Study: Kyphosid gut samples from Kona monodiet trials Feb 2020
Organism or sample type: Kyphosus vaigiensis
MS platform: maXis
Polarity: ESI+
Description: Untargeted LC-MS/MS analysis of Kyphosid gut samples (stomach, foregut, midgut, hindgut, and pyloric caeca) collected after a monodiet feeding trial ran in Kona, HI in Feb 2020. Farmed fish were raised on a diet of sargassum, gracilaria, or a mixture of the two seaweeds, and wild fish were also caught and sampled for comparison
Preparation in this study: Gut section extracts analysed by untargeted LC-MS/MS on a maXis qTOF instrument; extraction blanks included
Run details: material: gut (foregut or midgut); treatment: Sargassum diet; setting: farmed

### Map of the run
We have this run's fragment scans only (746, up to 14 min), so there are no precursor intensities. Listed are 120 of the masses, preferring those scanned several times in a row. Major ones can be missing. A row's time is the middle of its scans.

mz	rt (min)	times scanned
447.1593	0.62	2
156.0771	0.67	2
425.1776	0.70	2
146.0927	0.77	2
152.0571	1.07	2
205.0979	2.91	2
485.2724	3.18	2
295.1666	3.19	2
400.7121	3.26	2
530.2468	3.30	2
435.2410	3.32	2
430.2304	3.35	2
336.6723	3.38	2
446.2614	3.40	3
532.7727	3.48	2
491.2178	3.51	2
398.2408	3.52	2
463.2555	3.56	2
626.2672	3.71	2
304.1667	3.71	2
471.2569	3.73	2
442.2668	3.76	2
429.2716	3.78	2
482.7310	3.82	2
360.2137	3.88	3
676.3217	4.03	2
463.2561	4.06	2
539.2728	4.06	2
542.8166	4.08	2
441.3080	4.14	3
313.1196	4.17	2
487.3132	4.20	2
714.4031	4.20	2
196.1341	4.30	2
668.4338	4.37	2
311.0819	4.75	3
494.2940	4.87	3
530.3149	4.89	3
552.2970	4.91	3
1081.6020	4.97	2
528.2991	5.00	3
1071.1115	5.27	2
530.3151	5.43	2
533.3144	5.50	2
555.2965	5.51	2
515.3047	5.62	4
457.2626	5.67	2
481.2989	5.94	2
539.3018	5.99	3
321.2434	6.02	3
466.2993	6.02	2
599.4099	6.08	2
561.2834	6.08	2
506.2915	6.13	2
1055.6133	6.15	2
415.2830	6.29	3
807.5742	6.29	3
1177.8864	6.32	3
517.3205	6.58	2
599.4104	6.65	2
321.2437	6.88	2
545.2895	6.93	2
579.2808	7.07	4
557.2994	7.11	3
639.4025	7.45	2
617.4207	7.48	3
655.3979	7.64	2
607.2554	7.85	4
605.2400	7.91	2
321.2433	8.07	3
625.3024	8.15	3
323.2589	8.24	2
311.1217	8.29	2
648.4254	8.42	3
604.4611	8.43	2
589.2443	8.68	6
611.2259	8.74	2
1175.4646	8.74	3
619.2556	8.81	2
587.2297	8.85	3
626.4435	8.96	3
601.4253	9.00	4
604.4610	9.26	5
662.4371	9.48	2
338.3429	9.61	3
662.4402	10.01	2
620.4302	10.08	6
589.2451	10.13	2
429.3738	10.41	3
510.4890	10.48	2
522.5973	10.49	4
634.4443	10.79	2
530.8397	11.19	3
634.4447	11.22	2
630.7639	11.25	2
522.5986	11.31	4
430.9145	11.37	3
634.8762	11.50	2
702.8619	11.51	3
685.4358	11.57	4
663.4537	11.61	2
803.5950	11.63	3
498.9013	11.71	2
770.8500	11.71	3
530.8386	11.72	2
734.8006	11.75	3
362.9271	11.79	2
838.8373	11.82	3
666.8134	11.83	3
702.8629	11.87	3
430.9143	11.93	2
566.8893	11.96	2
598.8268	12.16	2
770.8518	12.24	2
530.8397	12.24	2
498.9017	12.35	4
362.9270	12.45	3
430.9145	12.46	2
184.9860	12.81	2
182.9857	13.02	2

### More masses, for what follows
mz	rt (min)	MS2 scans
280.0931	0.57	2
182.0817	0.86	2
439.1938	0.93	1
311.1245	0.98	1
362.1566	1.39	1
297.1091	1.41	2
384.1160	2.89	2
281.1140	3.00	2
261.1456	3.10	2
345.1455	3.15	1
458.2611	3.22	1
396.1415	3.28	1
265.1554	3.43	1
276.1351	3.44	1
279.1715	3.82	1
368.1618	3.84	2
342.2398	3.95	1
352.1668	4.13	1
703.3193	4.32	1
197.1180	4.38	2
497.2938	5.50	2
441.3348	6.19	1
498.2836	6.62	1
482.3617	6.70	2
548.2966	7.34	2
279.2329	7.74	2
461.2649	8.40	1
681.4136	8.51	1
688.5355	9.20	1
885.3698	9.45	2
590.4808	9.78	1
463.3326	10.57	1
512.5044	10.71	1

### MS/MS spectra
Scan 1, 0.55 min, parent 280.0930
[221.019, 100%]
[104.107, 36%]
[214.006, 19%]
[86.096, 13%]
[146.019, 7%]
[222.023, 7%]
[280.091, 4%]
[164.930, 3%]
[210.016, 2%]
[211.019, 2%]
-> C8H20NO6P, seen as [M+Na]+; assigned to Glycero-3-phosphocholine, C[N+](C)(C)CCOP(=O)([O-])OCC(O)CO. Confidence 0.95. Class: Glycerophospholipids.
Assigned peaks: 86.096: C5H12N+; 104.107: C5H14NO+ choline; 221.019: C5H11NaO6P+ from *CCOP(=O)([O-])OCC(O)CO; 280.091: precursor
Chance of each structure for C8H20NO6P [M+Na]+: Glycero-3-phosphocholine, C[N+](C)(C)CCOP(=O)([O-])OCC(O)CO (95%); other (5%)

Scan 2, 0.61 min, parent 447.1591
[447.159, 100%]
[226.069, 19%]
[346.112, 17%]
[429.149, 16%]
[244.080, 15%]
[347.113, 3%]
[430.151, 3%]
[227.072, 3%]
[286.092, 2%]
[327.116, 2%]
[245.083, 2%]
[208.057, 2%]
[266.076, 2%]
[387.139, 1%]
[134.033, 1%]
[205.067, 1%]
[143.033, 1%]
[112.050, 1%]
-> Tentatively NAGOS-2, CC(=O)NC1C(O)OC(CO)C(OC2OC(CO)C(O)C(O)C2NC(C)=O)C1O (C16H28N2O11, [M+Na]+). Confidence 0.62. Class: Organooxygen compounds.
Assigned peaks: 208.057: C8H11NNaO4+; 226.069: C8H13NNaO5+; 244.080: C8H15NNaO6+; 286.092: C12H16NO7+; 327.116: C12H20N2NaO7+; 387.139: C14H24N2NaO9+ (C2H4O2 lost); 429.149: C16H26N2NaO10+ (H2O lost); 447.159: precursor
Chance of each structure for C16H28N2O11 [M+Na]+: NAGOS-2, CC(=O)NC1C(O)OC(CO)C(OC2OC(CO)C(O)C(O)C2NC(C)=O)C1O (62%); CC(=O)NC1C(O)OC(COC2OC(CO)C(O)C(O)C2NC(C)=O)C(O)C1O (8%); CC(=O)NC1C(O)OC(CO)C(OC2C(CO)OC(O)C(NC(C)=O)C2O)C1O (5%); GlcpNAc-(1->3)-GalpNAc, CC(=O)NC1C(OC2C(O)C(CO)OC(O)C2NC(C)=O)OC(CO)C(O)C1O (4%); other (21%)

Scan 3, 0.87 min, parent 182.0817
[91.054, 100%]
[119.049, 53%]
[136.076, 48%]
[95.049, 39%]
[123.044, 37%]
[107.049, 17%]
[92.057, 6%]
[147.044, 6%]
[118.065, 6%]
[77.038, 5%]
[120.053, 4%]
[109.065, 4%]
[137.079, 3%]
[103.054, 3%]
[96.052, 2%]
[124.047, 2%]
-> Tyrosine, C9H11NO3, [M+H]+, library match (level 2). SMILES NC(Cc1ccc(O)cc1)C(=O)O. Compound class: Organic acids and derivatives > Carboxylic acids and derivatives.
Assigned peaks: 77.038: C6H5+ phenyl; 91.054: C7H7+ benzyl/tropylium; 95.049: C6H7O+ from *c1ccc(O)cc1; 103.054: C8H7+ (CH5NO3 lost); 107.049: C7H7O+ hydroxybenzyl; 109.065: C7H9O+ from *Cc1ccc(O)cc1; 118.065: C8H8N+ (CH2O2 + H2O lost); 119.049: C8H7O+ (CH5NO2 lost); 123.044: C7H7O2+ (C2H5NO lost); 136.076: C8H10NO+ tyrosine immonium; 147.044: C9H7O2+ (H2O + NH3 lost)

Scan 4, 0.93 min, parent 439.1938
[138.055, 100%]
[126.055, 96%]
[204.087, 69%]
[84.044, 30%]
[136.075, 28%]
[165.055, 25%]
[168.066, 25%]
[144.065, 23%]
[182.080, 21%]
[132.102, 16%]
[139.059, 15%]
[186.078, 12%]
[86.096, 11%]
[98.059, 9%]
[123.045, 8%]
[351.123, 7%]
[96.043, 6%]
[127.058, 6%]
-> [M+H]+ of C17H30N2O11; a weak lead is alpha-GalNpAc-(1->3)-GalpNAc-OMe, COC1OC(CO)C(O)C(OC2OC(CO)C(O)C(O)C2NC(C)=O)C1NC(C)=O or something close to it. Confidence 0.52. Class: Organooxygen compounds.
Assigned peaks: 84.044: C4H6NO+; 86.096: C5H12N+; 96.043: C5H6NO+; 98.059: C5H8NO+; 123.045: C7H7O2+; 126.055: C6H8NO2+; 132.102: C6H14NO2+; 136.075: C8H10NO+; 138.055: C7H8NO2+; 144.065: C6H10NO3+; 165.055: C9H9O3+; 168.066: C8H10NO3+; 186.078: C11H10N2O+•; 204.087: C8H14NO5+
Chance of each structure for C17H30N2O11 [M+H]+: alpha-GalNpAc-(1->3)-GalpNAc-OMe, COC1OC(CO)C(O)C(OC2OC(CO)C(O)C(O)C2NC(C)=O)C1NC(C)=O (6%); COC1OC(CO)C(OC2OC(CO)C(O)C(O)C2NC(C)=O)C(O)C1NC(C)=O (6%); other (88%)

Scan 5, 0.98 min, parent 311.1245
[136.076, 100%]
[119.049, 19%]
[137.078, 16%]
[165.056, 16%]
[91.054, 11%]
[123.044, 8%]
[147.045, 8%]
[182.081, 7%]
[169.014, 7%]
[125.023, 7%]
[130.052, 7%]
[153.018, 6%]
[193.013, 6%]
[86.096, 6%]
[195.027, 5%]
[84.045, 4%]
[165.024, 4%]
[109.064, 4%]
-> [M+H]+ of C14H18N2O6; a weak lead is tyrosylglutamic acid, NC(Cc1ccc(O)cc1)C(=O)NC(CCC(=O)O)C(=O)O or something close to it. Confidence 0.70. Class: Carboxylic acids and derivatives.
Assigned peaks: 84.045: C4H6NO+; 86.096: C5H12N+; 91.054: C7H7+; 119.049: C8H7O+; 123.044: C7H7O2+; 125.023: C6H5O3+; 136.076: C8H10NO+; 153.018: C7H5O4+; 169.014: C7H5O5+; 182.081: C9H12NO3+; 193.013: C9H5O5+

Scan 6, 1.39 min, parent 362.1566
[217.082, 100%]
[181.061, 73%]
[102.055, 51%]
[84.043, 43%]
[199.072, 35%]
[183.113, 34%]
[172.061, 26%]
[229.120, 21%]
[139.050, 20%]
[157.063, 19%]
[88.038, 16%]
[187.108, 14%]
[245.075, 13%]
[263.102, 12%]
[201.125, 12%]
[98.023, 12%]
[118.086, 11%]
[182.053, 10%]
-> [M+H]+ of C14H23N3O8; a weak lead is Asp-Glu-Val, CC(C)C(NC(=O)C(CCC(=O)O)NC(=O)C(N)CC(=O)O)C(=O)O or something close to it. Confidence 0.62.
Assigned peaks: 84.043: C4H6NO+; 88.038: C3H6NO2+; 98.023: C4H4NO2+; 102.055: C4H8NO2+; 118.086: C5H12NO2+; 139.050: C6H7N2O2+; 157.063: C9H7N3+•; 172.061: C7H10NO4+; 181.061: C8H9N2O3+; 183.113: C9H15N2O2+; 187.108: C8H15N2O3+; 199.072: C8H11N2O4+; 201.125: C12H15N3+•; 217.082: C8H13N2O5+; 229.120: C13H15N3O+•; 245.075: C9H13N2O6+; 263.102: C13H15N2O4+

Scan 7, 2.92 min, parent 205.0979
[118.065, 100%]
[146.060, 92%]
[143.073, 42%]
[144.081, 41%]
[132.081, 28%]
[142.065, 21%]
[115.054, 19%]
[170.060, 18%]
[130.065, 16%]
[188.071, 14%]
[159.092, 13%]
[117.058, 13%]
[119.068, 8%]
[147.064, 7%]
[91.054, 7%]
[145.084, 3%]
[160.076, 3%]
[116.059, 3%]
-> [M+H]+, C11H12N2O2, NC(Cc1c[nH]c2ccccc12)C(=O)O, Tryptophan [level 2]. Compound class: Organoheterocyclic compounds / Indoles and derivatives.
Assigned peaks: 91.054: C7H7+; 115.054: C9H7+ (C2H6N2O2 lost); 118.065: C8H8N+ from *c1c[nH]c2ccccc12; 130.065: C9H8N+ indolylmethyl (quinolinium); 132.081: C9H10N+ from *Cc1c[nH]c2ccccc12; 142.065: C10H8N+ (CH5NO2 lost); 143.073: C10H9N+•; 144.081: C10H10N+ (CH3NO2 lost); 146.060: C9H8NO+ (C2H5NO lost); 159.092: C10H11N2+ tryptophan immonium; 170.060: C11H8NO+ (H2O + NH3 lost); 188.071: C11H10NO2+ (NH3 lost)

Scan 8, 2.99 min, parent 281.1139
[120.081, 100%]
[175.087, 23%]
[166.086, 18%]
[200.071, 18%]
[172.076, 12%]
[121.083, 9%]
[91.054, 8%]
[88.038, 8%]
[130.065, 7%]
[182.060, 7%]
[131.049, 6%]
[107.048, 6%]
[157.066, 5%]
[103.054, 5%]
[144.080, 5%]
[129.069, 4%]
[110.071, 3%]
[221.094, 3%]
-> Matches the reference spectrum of Asp-Phe. Formula C13H16N2O5, ion [M+H]+, structure NC(CC(=O)O)C(=O)NC(Cc1ccccc1)C(=O)O. Isomers are not excluded. Belongs to Organic acids and derivatives / Carboxylic acids and derivatives.
Assigned peaks: 91.054: C7H7+ benzyl/tropylium; 103.054: C8H7+; 120.081: C8H10N+ phenylalanine immonium; 129.069: C10H9+; 130.065: C9H8N+; 131.049: C9H7O+; 144.080: C10H10N+; 166.086: C9H12NO2+ from *NC(Cc1ccccc1)C(=O)O; 172.076: C11H10NO+; 175.087: C10H11N2O+; 182.060: C12H8NO+; 200.071: C12H10NO2+

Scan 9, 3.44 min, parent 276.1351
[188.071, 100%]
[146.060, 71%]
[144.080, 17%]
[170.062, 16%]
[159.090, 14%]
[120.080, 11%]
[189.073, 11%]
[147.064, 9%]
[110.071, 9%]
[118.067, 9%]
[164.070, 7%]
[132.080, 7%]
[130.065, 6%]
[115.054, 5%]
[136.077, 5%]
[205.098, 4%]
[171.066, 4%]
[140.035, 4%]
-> Likely Alanyl-tryptophan, CC(N)C(=O)NC(Cc1c[nH]c2ccccc12)C(=O)O or a close isomer (C14H17N3O3, [M+H]+). Confidence 0.71. Class: Carboxylic acids and derivatives.
Assigned peaks: 110.071: C5H8N3+; 115.054: C9H7+; 120.080: C8H10N+; 130.065: C9H8N+; 132.080: C9H10N+; 144.080: C10H10N+; 146.060: C9H8NO+; 188.071: C11H10NO2+ (C3H8N2O lost); 205.098: C11H13N2O2+ (C3H5NO lost)

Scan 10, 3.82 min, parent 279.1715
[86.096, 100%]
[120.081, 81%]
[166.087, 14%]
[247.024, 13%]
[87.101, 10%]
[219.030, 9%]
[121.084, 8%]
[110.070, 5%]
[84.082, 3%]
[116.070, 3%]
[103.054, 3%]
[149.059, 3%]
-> Tentative: H-Leu-Phe-OH (C15H22N2O3, [M+H]+), O=C(NC(Cc1ccccc1)C(=O)O)C(N)CC(C)C, or a close isomer. Belongs to Carboxylic acids and derivatives.
Assigned peaks: 84.082: C5H10N+; 86.096: C5H12N+; 116.070: C5H10NO2+; 120.081: C8H10N+

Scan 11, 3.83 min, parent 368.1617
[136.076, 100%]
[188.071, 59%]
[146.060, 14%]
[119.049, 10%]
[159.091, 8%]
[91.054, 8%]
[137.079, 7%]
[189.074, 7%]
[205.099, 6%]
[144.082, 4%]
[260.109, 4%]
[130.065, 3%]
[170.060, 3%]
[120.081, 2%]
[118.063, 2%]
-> Likely YW dipeptide, NC(Cc1ccc(O)cc1)C(=O)NC(Cc1c[nH]c2ccccc12)C(=O)O or a close isomer (C20H21N3O4, [M+H]+). Confidence 0.74. Class: Carboxylic acids and derivatives.
Assigned peaks: 91.054: C7H7+; 119.049: C8H7O+; 136.076: C8H10NO+; 146.060: C9H8NO+; 159.091: C10H11N2+; 188.071: C11H10NO2+

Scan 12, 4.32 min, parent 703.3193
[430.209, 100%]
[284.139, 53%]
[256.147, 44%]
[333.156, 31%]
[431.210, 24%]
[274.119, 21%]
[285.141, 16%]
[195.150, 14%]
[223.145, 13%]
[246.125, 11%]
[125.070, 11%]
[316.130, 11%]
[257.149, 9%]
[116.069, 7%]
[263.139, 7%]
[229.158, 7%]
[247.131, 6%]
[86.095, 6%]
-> Likely NC(=O)CCC(NC(=O)C(Cc1c[nH]c2ccccc12)NC(=O)C1CCCN1C(=O)C(Cc1c[nH]c2ccccc12)NC(=O)C(N)CO)C(=O)O or a close isomer (C35H42N8O8, [M+H]+). Confidence 0.72. Class: Polypeptides.
Assigned peaks: 195.150: C11H19N2O+; 223.145: C12H19N2O2+; 229.158: C16H21O+; 246.125: C13H16N3O2+; 256.147: C17H20O2+•; 263.139: C14H19N2O3+; 274.119: C14H16N3O3+; 284.139: C16H18N3O2+; 430.209: C21H28N5O5+

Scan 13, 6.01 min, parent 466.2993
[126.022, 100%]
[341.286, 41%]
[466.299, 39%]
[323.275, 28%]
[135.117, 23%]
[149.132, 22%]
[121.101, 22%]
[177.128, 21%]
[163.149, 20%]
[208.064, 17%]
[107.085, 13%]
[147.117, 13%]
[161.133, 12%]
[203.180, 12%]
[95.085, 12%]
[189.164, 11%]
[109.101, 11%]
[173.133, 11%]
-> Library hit: Taurolithocholic acid; C26H45NO5S; [M+H-H2O]+; CC(CCC(=O)NCCS(=O)(=O)O)C1CCC2C3CCC4CC(O)CCC4(C)C3CCC12C. No standard was run, so an isomer is possible. Belongs to Lipids and lipid-like molecules / Steroids and steroid derivatives.
Assigned peaks: 95.085: C7H11+; 107.085: C8H11+; 109.101: C8H13+; 121.101: C9H13+; 126.022: C2H8NO3S+; 135.117: C10H15+; 147.117: C11H15+; 149.132: C11H17+; 161.133: C12H17+; 173.133: C13H17+; 177.128: C12H17O+; 189.164: C14H21+; 203.180: C15H23+; 208.064: C7H14NO4S+ from *C(C)CCC(=O)NCCS(=O)(=O)O; 341.286: C21H41OS+; 466.299: precursor

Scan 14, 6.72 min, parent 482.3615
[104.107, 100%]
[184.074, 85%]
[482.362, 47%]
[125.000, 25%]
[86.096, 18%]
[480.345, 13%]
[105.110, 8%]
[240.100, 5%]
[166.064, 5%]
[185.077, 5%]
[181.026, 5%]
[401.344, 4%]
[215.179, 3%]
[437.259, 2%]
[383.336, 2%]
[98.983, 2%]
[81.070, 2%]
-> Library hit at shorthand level: LPC O-16:0 | C24H52NO6P | [M+H]+. The spectrum gives chain length, not branching or attachment site. Belongs to ether lysophosphatidylcholine.
Assigned peaks: 86.096: C5H12N+; 104.107: C5H14NO+; 125.000: C2H6O4P+; 184.074: C5H15NO4P+; 482.362: precursor

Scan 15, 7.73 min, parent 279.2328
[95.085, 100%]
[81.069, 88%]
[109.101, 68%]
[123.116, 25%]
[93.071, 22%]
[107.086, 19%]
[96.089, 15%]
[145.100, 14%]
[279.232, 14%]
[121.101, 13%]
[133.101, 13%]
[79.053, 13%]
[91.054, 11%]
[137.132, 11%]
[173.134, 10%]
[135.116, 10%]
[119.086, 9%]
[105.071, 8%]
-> Level 3: C18H30O2 | [M+H]+ | FA 18:3 or isomer. The chain is known only by its carbons and double bonds. (fatty acid).
Assigned peaks: 79.053: C6H7+; 81.069: C6H9+; 91.054: C7H7+; 93.071: C7H9+; 95.085: C7H11+; 105.071: C8H9+; 107.086: C8H11+; 109.101: C8H13+; 119.086: C9H11+; 121.101: C9H13+; 123.116: C9H15+; 133.101: C10H13+; 135.116: C10H15+; 137.132: C10H17+; 279.232: precursor

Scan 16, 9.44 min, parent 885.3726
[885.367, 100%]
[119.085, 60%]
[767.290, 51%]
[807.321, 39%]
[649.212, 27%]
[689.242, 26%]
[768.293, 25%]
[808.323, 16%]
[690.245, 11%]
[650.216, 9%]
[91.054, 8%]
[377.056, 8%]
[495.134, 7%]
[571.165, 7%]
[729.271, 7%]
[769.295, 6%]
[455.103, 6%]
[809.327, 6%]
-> Tentatively CC(C)(c1ccccc1)c1ccc(OP2(=O)OCC3(CO2)COP(=O)(Oc2ccc(C(C)(C)c4ccccc4)cc2C(C)(C)c2ccccc2)OC3)c(C(C)(C)c2ccccc2)c1 (C53H58O8P2, [M+H]+). Confidence 0.55.
Assigned peaks: 91.054: C7H7+; 119.085: C9H11+; 729.271: C41H47O8P2+; 807.321: C47H53O8P2+ (C6H6 lost); 885.367: precursor
Chance of each structure for C53H58O8P2 [M+H]+: CC(C)(c1ccccc1)c1ccc(OP2(=O)OCC3(CO2)COP(=O)(Oc2ccc(C(C)(C)c4ccccc4)cc2C(C)(C)c2ccccc2)OC3)c(C(C)(C)c2ccccc2)c1 (55%); other (45%)

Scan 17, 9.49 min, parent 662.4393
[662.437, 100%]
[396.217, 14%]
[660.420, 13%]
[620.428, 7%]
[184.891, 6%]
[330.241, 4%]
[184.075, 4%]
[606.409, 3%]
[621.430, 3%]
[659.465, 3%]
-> A weak lead: PS O-28:2, C34H64NO9P, [M+H]+.

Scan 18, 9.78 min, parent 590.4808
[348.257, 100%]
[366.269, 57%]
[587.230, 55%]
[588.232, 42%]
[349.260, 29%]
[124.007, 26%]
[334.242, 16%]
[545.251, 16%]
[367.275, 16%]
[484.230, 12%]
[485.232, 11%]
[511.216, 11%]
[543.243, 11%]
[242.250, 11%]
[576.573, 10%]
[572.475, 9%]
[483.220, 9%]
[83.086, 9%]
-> Likely 3-hydroxy-2-(pentadecanoylamino)octadecane-1-sulfonic acid, CCCCCCCCCCCCCCCC(O)C(CS(=O)(=O)O)NC(=O)CCCCCCCCCCCCCC or a close isomer (C33H67NO5S, [M+H]+).

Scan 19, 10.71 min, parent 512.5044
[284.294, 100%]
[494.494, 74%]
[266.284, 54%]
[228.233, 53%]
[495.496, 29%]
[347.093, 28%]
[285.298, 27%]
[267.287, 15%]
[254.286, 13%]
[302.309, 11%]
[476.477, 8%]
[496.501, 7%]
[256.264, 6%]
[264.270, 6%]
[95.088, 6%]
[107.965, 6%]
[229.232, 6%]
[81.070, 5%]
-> A weak lead: Cer 32:0;O2, C32H65NO3, [M+H]+. Confidence 0.65.
Assigned peaks: 81.070: C6H9+; 228.233: C14H30NO+; 256.264: C16H34NO+; 266.284: C18H36N+; 284.294: C18H38NO+; 494.494: C32H64NO2+ (H2O lost)

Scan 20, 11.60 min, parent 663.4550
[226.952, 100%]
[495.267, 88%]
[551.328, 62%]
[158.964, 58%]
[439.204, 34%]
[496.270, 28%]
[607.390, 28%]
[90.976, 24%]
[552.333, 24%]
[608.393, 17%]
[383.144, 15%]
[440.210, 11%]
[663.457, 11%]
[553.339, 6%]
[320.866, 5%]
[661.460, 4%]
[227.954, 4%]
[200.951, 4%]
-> Tentatively Tris(2,4-di-tert-butylphenyl)phosphate, CC(C)(C)c1ccc(OP(=O)(Oc2ccc(C(C)(C)C)cc2C(C)(C)C)Oc2ccc(C(C)(C)C)cc2C(C)(C)C)c(C(C)(C)C)c1 (C42H63O4P, [M+H]+). Confidence 0.61. Class: Organic phosphoric acids and derivatives.
Assigned peaks: 439.204: C26H32O4P+; 440.210: C26H33O4P+•; 495.267: C30H40O4P+; 551.328: C34H48O4P+; 607.390: C38H56O4P+ (C4H8 lost); 663.457: precursor
Chance of each structure for C42H63O4P [M+H]+: Tris(2,4-di-tert-butylphenyl)phosphate, CC(C)(C)c1ccc(OP(=O)(Oc2ccc(C(C)(C)C)cc2C(C)(C)C)Oc2ccc(C(C)(C)C)cc2C(C)(C)C)c(C(C)(C)C)c1 (61%); tris(3,5-ditert-butylphenyl) phosphate, CC(C)(C)c1cc(OP(=O)(Oc2cc(C(C)(C)C)cc(C(C)(C)C)c2)Oc2cc(C(C)(C)C)cc(C(C)(C)C)c2)cc(C(C)(C)C)c1 (4%); other (35%)

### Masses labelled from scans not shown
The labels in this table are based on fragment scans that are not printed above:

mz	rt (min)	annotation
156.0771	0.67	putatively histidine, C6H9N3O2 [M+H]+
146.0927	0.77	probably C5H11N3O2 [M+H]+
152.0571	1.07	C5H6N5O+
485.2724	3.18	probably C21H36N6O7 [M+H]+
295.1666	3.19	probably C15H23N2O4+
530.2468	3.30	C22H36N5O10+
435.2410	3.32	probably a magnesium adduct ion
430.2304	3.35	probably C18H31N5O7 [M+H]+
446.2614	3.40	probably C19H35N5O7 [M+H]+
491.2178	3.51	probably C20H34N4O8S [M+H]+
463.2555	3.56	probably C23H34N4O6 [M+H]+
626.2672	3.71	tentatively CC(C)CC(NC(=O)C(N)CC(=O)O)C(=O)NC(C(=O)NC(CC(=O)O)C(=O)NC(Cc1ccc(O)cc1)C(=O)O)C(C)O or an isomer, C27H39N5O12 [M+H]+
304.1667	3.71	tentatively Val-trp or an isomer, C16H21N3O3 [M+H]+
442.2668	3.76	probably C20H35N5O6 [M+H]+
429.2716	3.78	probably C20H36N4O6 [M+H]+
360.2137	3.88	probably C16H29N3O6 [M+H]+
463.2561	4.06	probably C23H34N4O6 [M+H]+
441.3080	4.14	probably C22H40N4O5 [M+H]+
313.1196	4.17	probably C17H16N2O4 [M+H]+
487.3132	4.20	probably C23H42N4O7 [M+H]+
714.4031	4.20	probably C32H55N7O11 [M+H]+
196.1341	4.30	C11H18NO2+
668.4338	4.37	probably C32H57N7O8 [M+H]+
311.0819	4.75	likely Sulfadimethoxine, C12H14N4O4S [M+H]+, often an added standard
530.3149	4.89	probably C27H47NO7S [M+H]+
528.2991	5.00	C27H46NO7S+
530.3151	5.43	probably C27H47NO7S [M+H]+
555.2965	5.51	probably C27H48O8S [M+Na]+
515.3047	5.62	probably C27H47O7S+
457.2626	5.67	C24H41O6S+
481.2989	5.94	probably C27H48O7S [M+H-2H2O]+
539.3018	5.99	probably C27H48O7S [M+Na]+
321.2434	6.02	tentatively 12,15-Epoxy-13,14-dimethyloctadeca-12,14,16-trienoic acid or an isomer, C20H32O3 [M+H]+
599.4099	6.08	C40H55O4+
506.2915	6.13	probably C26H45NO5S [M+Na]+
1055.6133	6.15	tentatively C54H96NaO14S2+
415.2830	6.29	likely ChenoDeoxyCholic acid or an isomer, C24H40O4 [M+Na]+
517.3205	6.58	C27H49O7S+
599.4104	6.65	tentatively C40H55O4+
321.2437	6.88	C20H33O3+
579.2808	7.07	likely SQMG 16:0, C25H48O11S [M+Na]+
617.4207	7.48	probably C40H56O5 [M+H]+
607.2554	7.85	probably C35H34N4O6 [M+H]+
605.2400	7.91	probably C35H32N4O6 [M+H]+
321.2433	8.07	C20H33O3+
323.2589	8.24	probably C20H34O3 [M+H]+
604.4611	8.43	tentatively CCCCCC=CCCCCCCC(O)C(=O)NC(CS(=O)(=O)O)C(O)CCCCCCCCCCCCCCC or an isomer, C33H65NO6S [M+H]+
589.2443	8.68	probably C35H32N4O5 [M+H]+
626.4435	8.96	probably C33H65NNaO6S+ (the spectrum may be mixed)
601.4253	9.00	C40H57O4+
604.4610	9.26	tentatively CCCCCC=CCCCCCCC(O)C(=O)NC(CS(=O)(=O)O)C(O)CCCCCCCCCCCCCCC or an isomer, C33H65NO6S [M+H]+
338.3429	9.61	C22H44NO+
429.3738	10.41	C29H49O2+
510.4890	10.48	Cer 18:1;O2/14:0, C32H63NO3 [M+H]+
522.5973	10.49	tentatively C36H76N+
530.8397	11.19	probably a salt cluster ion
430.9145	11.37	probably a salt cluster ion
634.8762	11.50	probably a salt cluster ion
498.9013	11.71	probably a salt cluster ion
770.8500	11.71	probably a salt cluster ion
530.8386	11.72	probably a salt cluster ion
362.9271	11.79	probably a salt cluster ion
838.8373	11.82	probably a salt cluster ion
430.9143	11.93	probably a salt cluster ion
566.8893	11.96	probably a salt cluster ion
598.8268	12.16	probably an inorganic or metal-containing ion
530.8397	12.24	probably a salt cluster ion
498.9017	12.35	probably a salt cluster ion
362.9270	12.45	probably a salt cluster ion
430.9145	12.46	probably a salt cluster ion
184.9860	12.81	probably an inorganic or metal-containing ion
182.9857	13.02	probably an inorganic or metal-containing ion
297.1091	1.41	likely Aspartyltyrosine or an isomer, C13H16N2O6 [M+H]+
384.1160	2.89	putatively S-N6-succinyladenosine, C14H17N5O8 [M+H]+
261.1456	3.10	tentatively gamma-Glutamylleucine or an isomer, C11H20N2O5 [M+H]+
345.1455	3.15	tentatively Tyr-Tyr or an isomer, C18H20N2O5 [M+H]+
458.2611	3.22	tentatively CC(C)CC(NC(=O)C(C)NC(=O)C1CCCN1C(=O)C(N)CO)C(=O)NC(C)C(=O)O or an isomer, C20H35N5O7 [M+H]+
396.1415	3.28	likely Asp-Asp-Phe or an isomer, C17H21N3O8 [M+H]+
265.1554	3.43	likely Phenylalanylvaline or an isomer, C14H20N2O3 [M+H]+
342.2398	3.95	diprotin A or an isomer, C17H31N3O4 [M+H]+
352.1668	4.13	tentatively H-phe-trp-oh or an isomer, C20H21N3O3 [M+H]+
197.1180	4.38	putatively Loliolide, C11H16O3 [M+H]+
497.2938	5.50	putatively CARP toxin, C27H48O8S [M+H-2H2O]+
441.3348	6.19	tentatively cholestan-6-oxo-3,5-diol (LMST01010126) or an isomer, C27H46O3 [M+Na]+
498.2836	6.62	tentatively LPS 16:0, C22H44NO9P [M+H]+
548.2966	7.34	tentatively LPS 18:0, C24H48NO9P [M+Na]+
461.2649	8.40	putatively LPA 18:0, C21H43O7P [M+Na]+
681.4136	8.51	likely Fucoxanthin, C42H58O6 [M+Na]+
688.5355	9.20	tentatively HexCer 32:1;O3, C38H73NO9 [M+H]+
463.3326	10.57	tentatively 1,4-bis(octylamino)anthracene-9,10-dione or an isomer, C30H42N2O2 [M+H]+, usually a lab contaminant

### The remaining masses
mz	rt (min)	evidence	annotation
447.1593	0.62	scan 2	tentatively NAGOS-2, C16H28N2O11 [M+Na]+
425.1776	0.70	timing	probably [M+H]+ of the molecule that gives 447.1593 (tentatively NAGOS-2)
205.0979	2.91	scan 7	putatively Tryptophan, C11H12N2O2 [M+H]+
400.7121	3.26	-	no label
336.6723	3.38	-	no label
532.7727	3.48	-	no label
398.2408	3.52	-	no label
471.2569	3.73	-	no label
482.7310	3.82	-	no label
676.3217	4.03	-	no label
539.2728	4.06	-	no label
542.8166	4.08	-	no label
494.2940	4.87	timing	probably [M+H-2H2O]+ of the molecule that gives 530.3149 (C27H47NO7S)
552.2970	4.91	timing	probably [M+Na]+ of the molecule that gives 530.3149 (C27H47NO7S)
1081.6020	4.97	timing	probably [2M+Na]+ of the molecule that gives 530.3149 (C27H47NO7S)
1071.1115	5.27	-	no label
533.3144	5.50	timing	probably [M+H]+ of the molecule that gives 497.2938 (putatively CARP toxin)
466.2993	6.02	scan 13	putatively Taurolithocholic acid, C26H45NO5S [M+H-H2O]+
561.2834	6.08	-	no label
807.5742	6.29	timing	probably [2M+Na]+ of the molecule that gives 415.2830 (likely ChenoDeoxyCholic acid or an isomer)
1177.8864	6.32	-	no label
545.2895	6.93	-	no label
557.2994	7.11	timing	probably [M+H]+ of the molecule that gives 579.2808 (likely SQMG 16:0)
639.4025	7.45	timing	probably [M+Na]+ of the molecule that gives 617.4207 (C40H56O5)
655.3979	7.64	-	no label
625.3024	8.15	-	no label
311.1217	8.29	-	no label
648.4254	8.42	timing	probably [M+2Na-H]+ of the molecule that gives 604.4611 (C33H65NO6S)
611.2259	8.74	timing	probably [M+Na]+ of the molecule that gives 589.2443 (C35H32N4O5)
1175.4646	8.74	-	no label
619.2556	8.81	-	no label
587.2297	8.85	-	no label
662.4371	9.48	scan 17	tentatively PS O-28:2, C34H64NO9P [M+H]+
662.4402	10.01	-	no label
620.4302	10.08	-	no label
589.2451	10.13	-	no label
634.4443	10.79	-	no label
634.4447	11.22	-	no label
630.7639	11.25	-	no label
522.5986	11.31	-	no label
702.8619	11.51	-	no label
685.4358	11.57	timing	probably [M+Na]+ of the molecule that gives 663.4537 (tentatively Tris(2,4-di-tert-butylphenyl)phosphate), usually a lab contaminant
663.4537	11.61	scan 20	tentatively Tris(2,4-di-tert-butylphenyl)phosphate, C42H63O4P [M+H]+, usually a lab contaminant
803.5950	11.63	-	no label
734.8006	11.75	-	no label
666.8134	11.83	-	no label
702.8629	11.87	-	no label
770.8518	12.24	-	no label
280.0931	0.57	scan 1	Glycero-3-phosphocholine, C8H20NO6P [M+Na]+
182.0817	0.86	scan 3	putatively Tyrosine, C9H11NO3 [M+H]+
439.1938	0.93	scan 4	tentatively alpha-GalNpAc-(1->3)-GalpNAc-OMe or an isomer, C17H30N2O11 [M+H]+
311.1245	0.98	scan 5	tentatively tyrosylglutamic acid or an isomer, C14H18N2O6 [M+H]+
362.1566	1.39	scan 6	tentatively Asp-Glu-Val or an isomer, C14H23N3O8 [M+H]+
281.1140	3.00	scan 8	putatively Asp-Phe, C13H16N2O5 [M+H]+
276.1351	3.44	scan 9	likely Alanyl-tryptophan or an isomer, C14H17N3O3 [M+H]+
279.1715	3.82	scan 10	tentatively H-Leu-Phe-OH or an isomer, C15H22N2O3 [M+H]+
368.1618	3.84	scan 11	likely YW dipeptide or an isomer, C20H21N3O4 [M+H]+
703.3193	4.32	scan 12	likely NC(=O)CCC(NC(=O)C(Cc1c[nH]c2ccccc12)NC(=O)C1CCCN1C(=O)C(Cc1c[nH]c2ccccc12)NC(=O)C(N)CO)C(=O)O or an isomer, C35H42N8O8 [M+H]+
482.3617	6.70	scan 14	putatively LPC O-16:0, C24H52NO6P [M+H]+
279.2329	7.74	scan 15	tentatively FA 18:3 or an isomer, C18H30O2 [M+H]+
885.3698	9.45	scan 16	tentatively CC(C)(c1ccccc1)c1ccc(OP2(=O)OCC3(CO2)COP(=O)(Oc2ccc(C(C)(C)c4ccccc4)cc2C(C)(C)c2ccccc2)OC3)c(C(C)(C)c2ccccc2)c1, C53H58O8P2 [M+H]+, usually a lab contaminant
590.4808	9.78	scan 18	likely 3-hydroxy-2-(pentadecanoylamino)octadecane-1-sulfonic acid or an isomer, C33H67NO5S [M+H]+
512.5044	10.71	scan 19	tentatively Cer 32:0;O2, C32H65NO3 [M+H]+

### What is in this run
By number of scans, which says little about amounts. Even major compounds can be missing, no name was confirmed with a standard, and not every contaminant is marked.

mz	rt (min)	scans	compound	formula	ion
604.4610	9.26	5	tentatively CCCCCC=CCCCCCCC(O)C(=O)NC(CS(=O)(=O)O)C(O)CCCCCCCCCCCCCCC or an isomer	C33H65NO6S	[M+H]+
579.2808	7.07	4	likely SQMG 16:0	C25H48O11S	[M+Na]+
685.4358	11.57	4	tentatively Tris(2,4-di-tert-butylphenyl)phosphate, usually a lab contaminant	C42H63O4P	probably [M+Na]+
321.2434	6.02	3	tentatively 12,15-Epoxy-13,14-dimethyloctadeca-12,14,16-trienoic acid or an isomer	C20H32O3	[M+H]+
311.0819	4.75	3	likely Sulfadimethoxine, often an added standard	C12H14N4O4S	[M+H]+
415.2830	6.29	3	likely ChenoDeoxyCholic acid or an isomer	C24H40O4	[M+Na]+
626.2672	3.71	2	tentatively CC(C)CC(NC(=O)C(N)CC(=O)O)C(=O)NC(C(=O)NC(CC(=O)O)C(=O)NC(Cc1ccc(O)cc1)C(=O)O)C(C)O or an isomer	C27H39N5O12	[M+H]+
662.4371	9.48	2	tentatively PS O-28:2	C34H64NO9P	[M+H]+
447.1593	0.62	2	tentatively NAGOS-2	C16H28N2O11	[M+Na]+
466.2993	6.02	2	putatively Taurolithocholic acid	C26H45NO5S	[M+H-H2O]+
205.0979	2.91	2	putatively Tryptophan	C11H12N2O2	[M+H]+
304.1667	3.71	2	tentatively Val-trp or an isomer	C16H21N3O3	[M+H]+
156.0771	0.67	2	putatively histidine	C6H9N3O2	[M+H]+
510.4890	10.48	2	Cer 18:1;O2/14:0	C32H63NO3	[M+H]+
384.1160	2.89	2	putatively S-N6-succinyladenosine	C14H17N5O8	[M+H]+
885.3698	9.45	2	tentatively CC(C)(c1ccccc1)c1ccc(OP2(=O)OCC3(CO2)COP(=O)(Oc2ccc(C(C)(C)c4ccccc4)cc2C(C)(C)c2ccccc2)OC3)c(C(C)(C)c2ccccc2)c1, usually a lab contaminant	C53H58O8P2	[M+H]+
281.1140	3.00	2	putatively Asp-Phe	C13H16N2O5	[M+H]+
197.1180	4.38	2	putatively Loliolide	C11H16O3	[M+H]+
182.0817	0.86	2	putatively Tyrosine	C9H11NO3	[M+H]+
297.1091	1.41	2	likely Aspartyltyrosine or an isomer	C13H16N2O6	[M+H]+
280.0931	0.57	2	Glycero-3-phosphocholine	C8H20NO6P	[M+Na]+
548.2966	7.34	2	tentatively LPS 18:0	C24H48NO9P	[M+Na]+
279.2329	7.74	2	tentatively FA 18:3 or an isomer	C18H30O2	[M+H]+
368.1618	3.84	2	likely YW dipeptide or an isomer	C20H21N3O4	[M+H]+
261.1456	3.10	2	tentatively gamma-Glutamylleucine or an isomer	C11H20N2O5	[M+H]+
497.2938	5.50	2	putatively CARP toxin	C27H48O8S	[M+H-2H2O]+
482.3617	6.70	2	putatively LPC O-16:0	C24H52NO6P	[M+H]+
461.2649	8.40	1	putatively LPA 18:0	C21H43O7P	[M+Na]+
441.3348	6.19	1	tentatively cholestan-6-oxo-3,5-diol (LMST01010126) or an isomer	C27H46O3	[M+Na]+
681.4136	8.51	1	likely Fucoxanthin	C42H58O6	[M+Na]+
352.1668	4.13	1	tentatively H-phe-trp-oh or an isomer	C20H21N3O3	[M+H]+
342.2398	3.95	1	diprotin A or an isomer	C17H31N3O4	[M+H]+
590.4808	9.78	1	likely 3-hydroxy-2-(pentadecanoylamino)octadecane-1-sulfonic acid or an isomer	C33H67NO5S	[M+H]+
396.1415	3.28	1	likely Asp-Asp-Phe or an isomer	C17H21N3O8	[M+H]+
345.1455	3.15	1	tentatively Tyr-Tyr or an isomer	C18H20N2O5	[M+H]+
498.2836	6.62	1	tentatively LPS 16:0	C22H44NO9P	[M+H]+
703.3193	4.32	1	likely NC(=O)CCC(NC(=O)C(Cc1c[nH]c2ccccc12)NC(=O)C1CCCN1C(=O)C(Cc1c[nH]c2ccccc12)NC(=O)C(N)CO)C(=O)O or an isomer	C35H42N8O8	[M+H]+
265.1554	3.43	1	likely Phenylalanylvaline or an isomer	C14H20N2O3	[M+H]+
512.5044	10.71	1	tentatively Cer 32:0;O2	C32H65NO3	[M+H]+
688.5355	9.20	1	tentatively HexCer 32:1;O3	C38H73NO9	[M+H]+
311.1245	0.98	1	tentatively tyrosylglutamic acid or an isomer	C14H18N2O6	[M+H]+
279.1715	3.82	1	tentatively H-Leu-Phe-OH or an isomer	C15H22N2O3	[M+H]+
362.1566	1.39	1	tentatively Asp-Glu-Val or an isomer	C14H23N3O8	[M+H]+
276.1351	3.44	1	likely Alanyl-tryptophan or an isomer	C14H17N3O3	[M+H]+
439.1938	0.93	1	tentatively alpha-GalNpAc-(1->3)-GalpNAc-OMe or an isomer	C17H30N2O11	[M+H]+
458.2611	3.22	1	tentatively CC(C)CC(NC(=O)C(C)NC(=O)C1CCCN1C(=O)C(N)CO)C(=O)NC(C)C(=O)O or an isomer	C20H35N5O7	[M+H]+
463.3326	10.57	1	tentatively 1,4-bis(octylamino)anthracene-9,10-dione or an isomer, usually a lab contaminant	C30H42N2O2	[M+H]+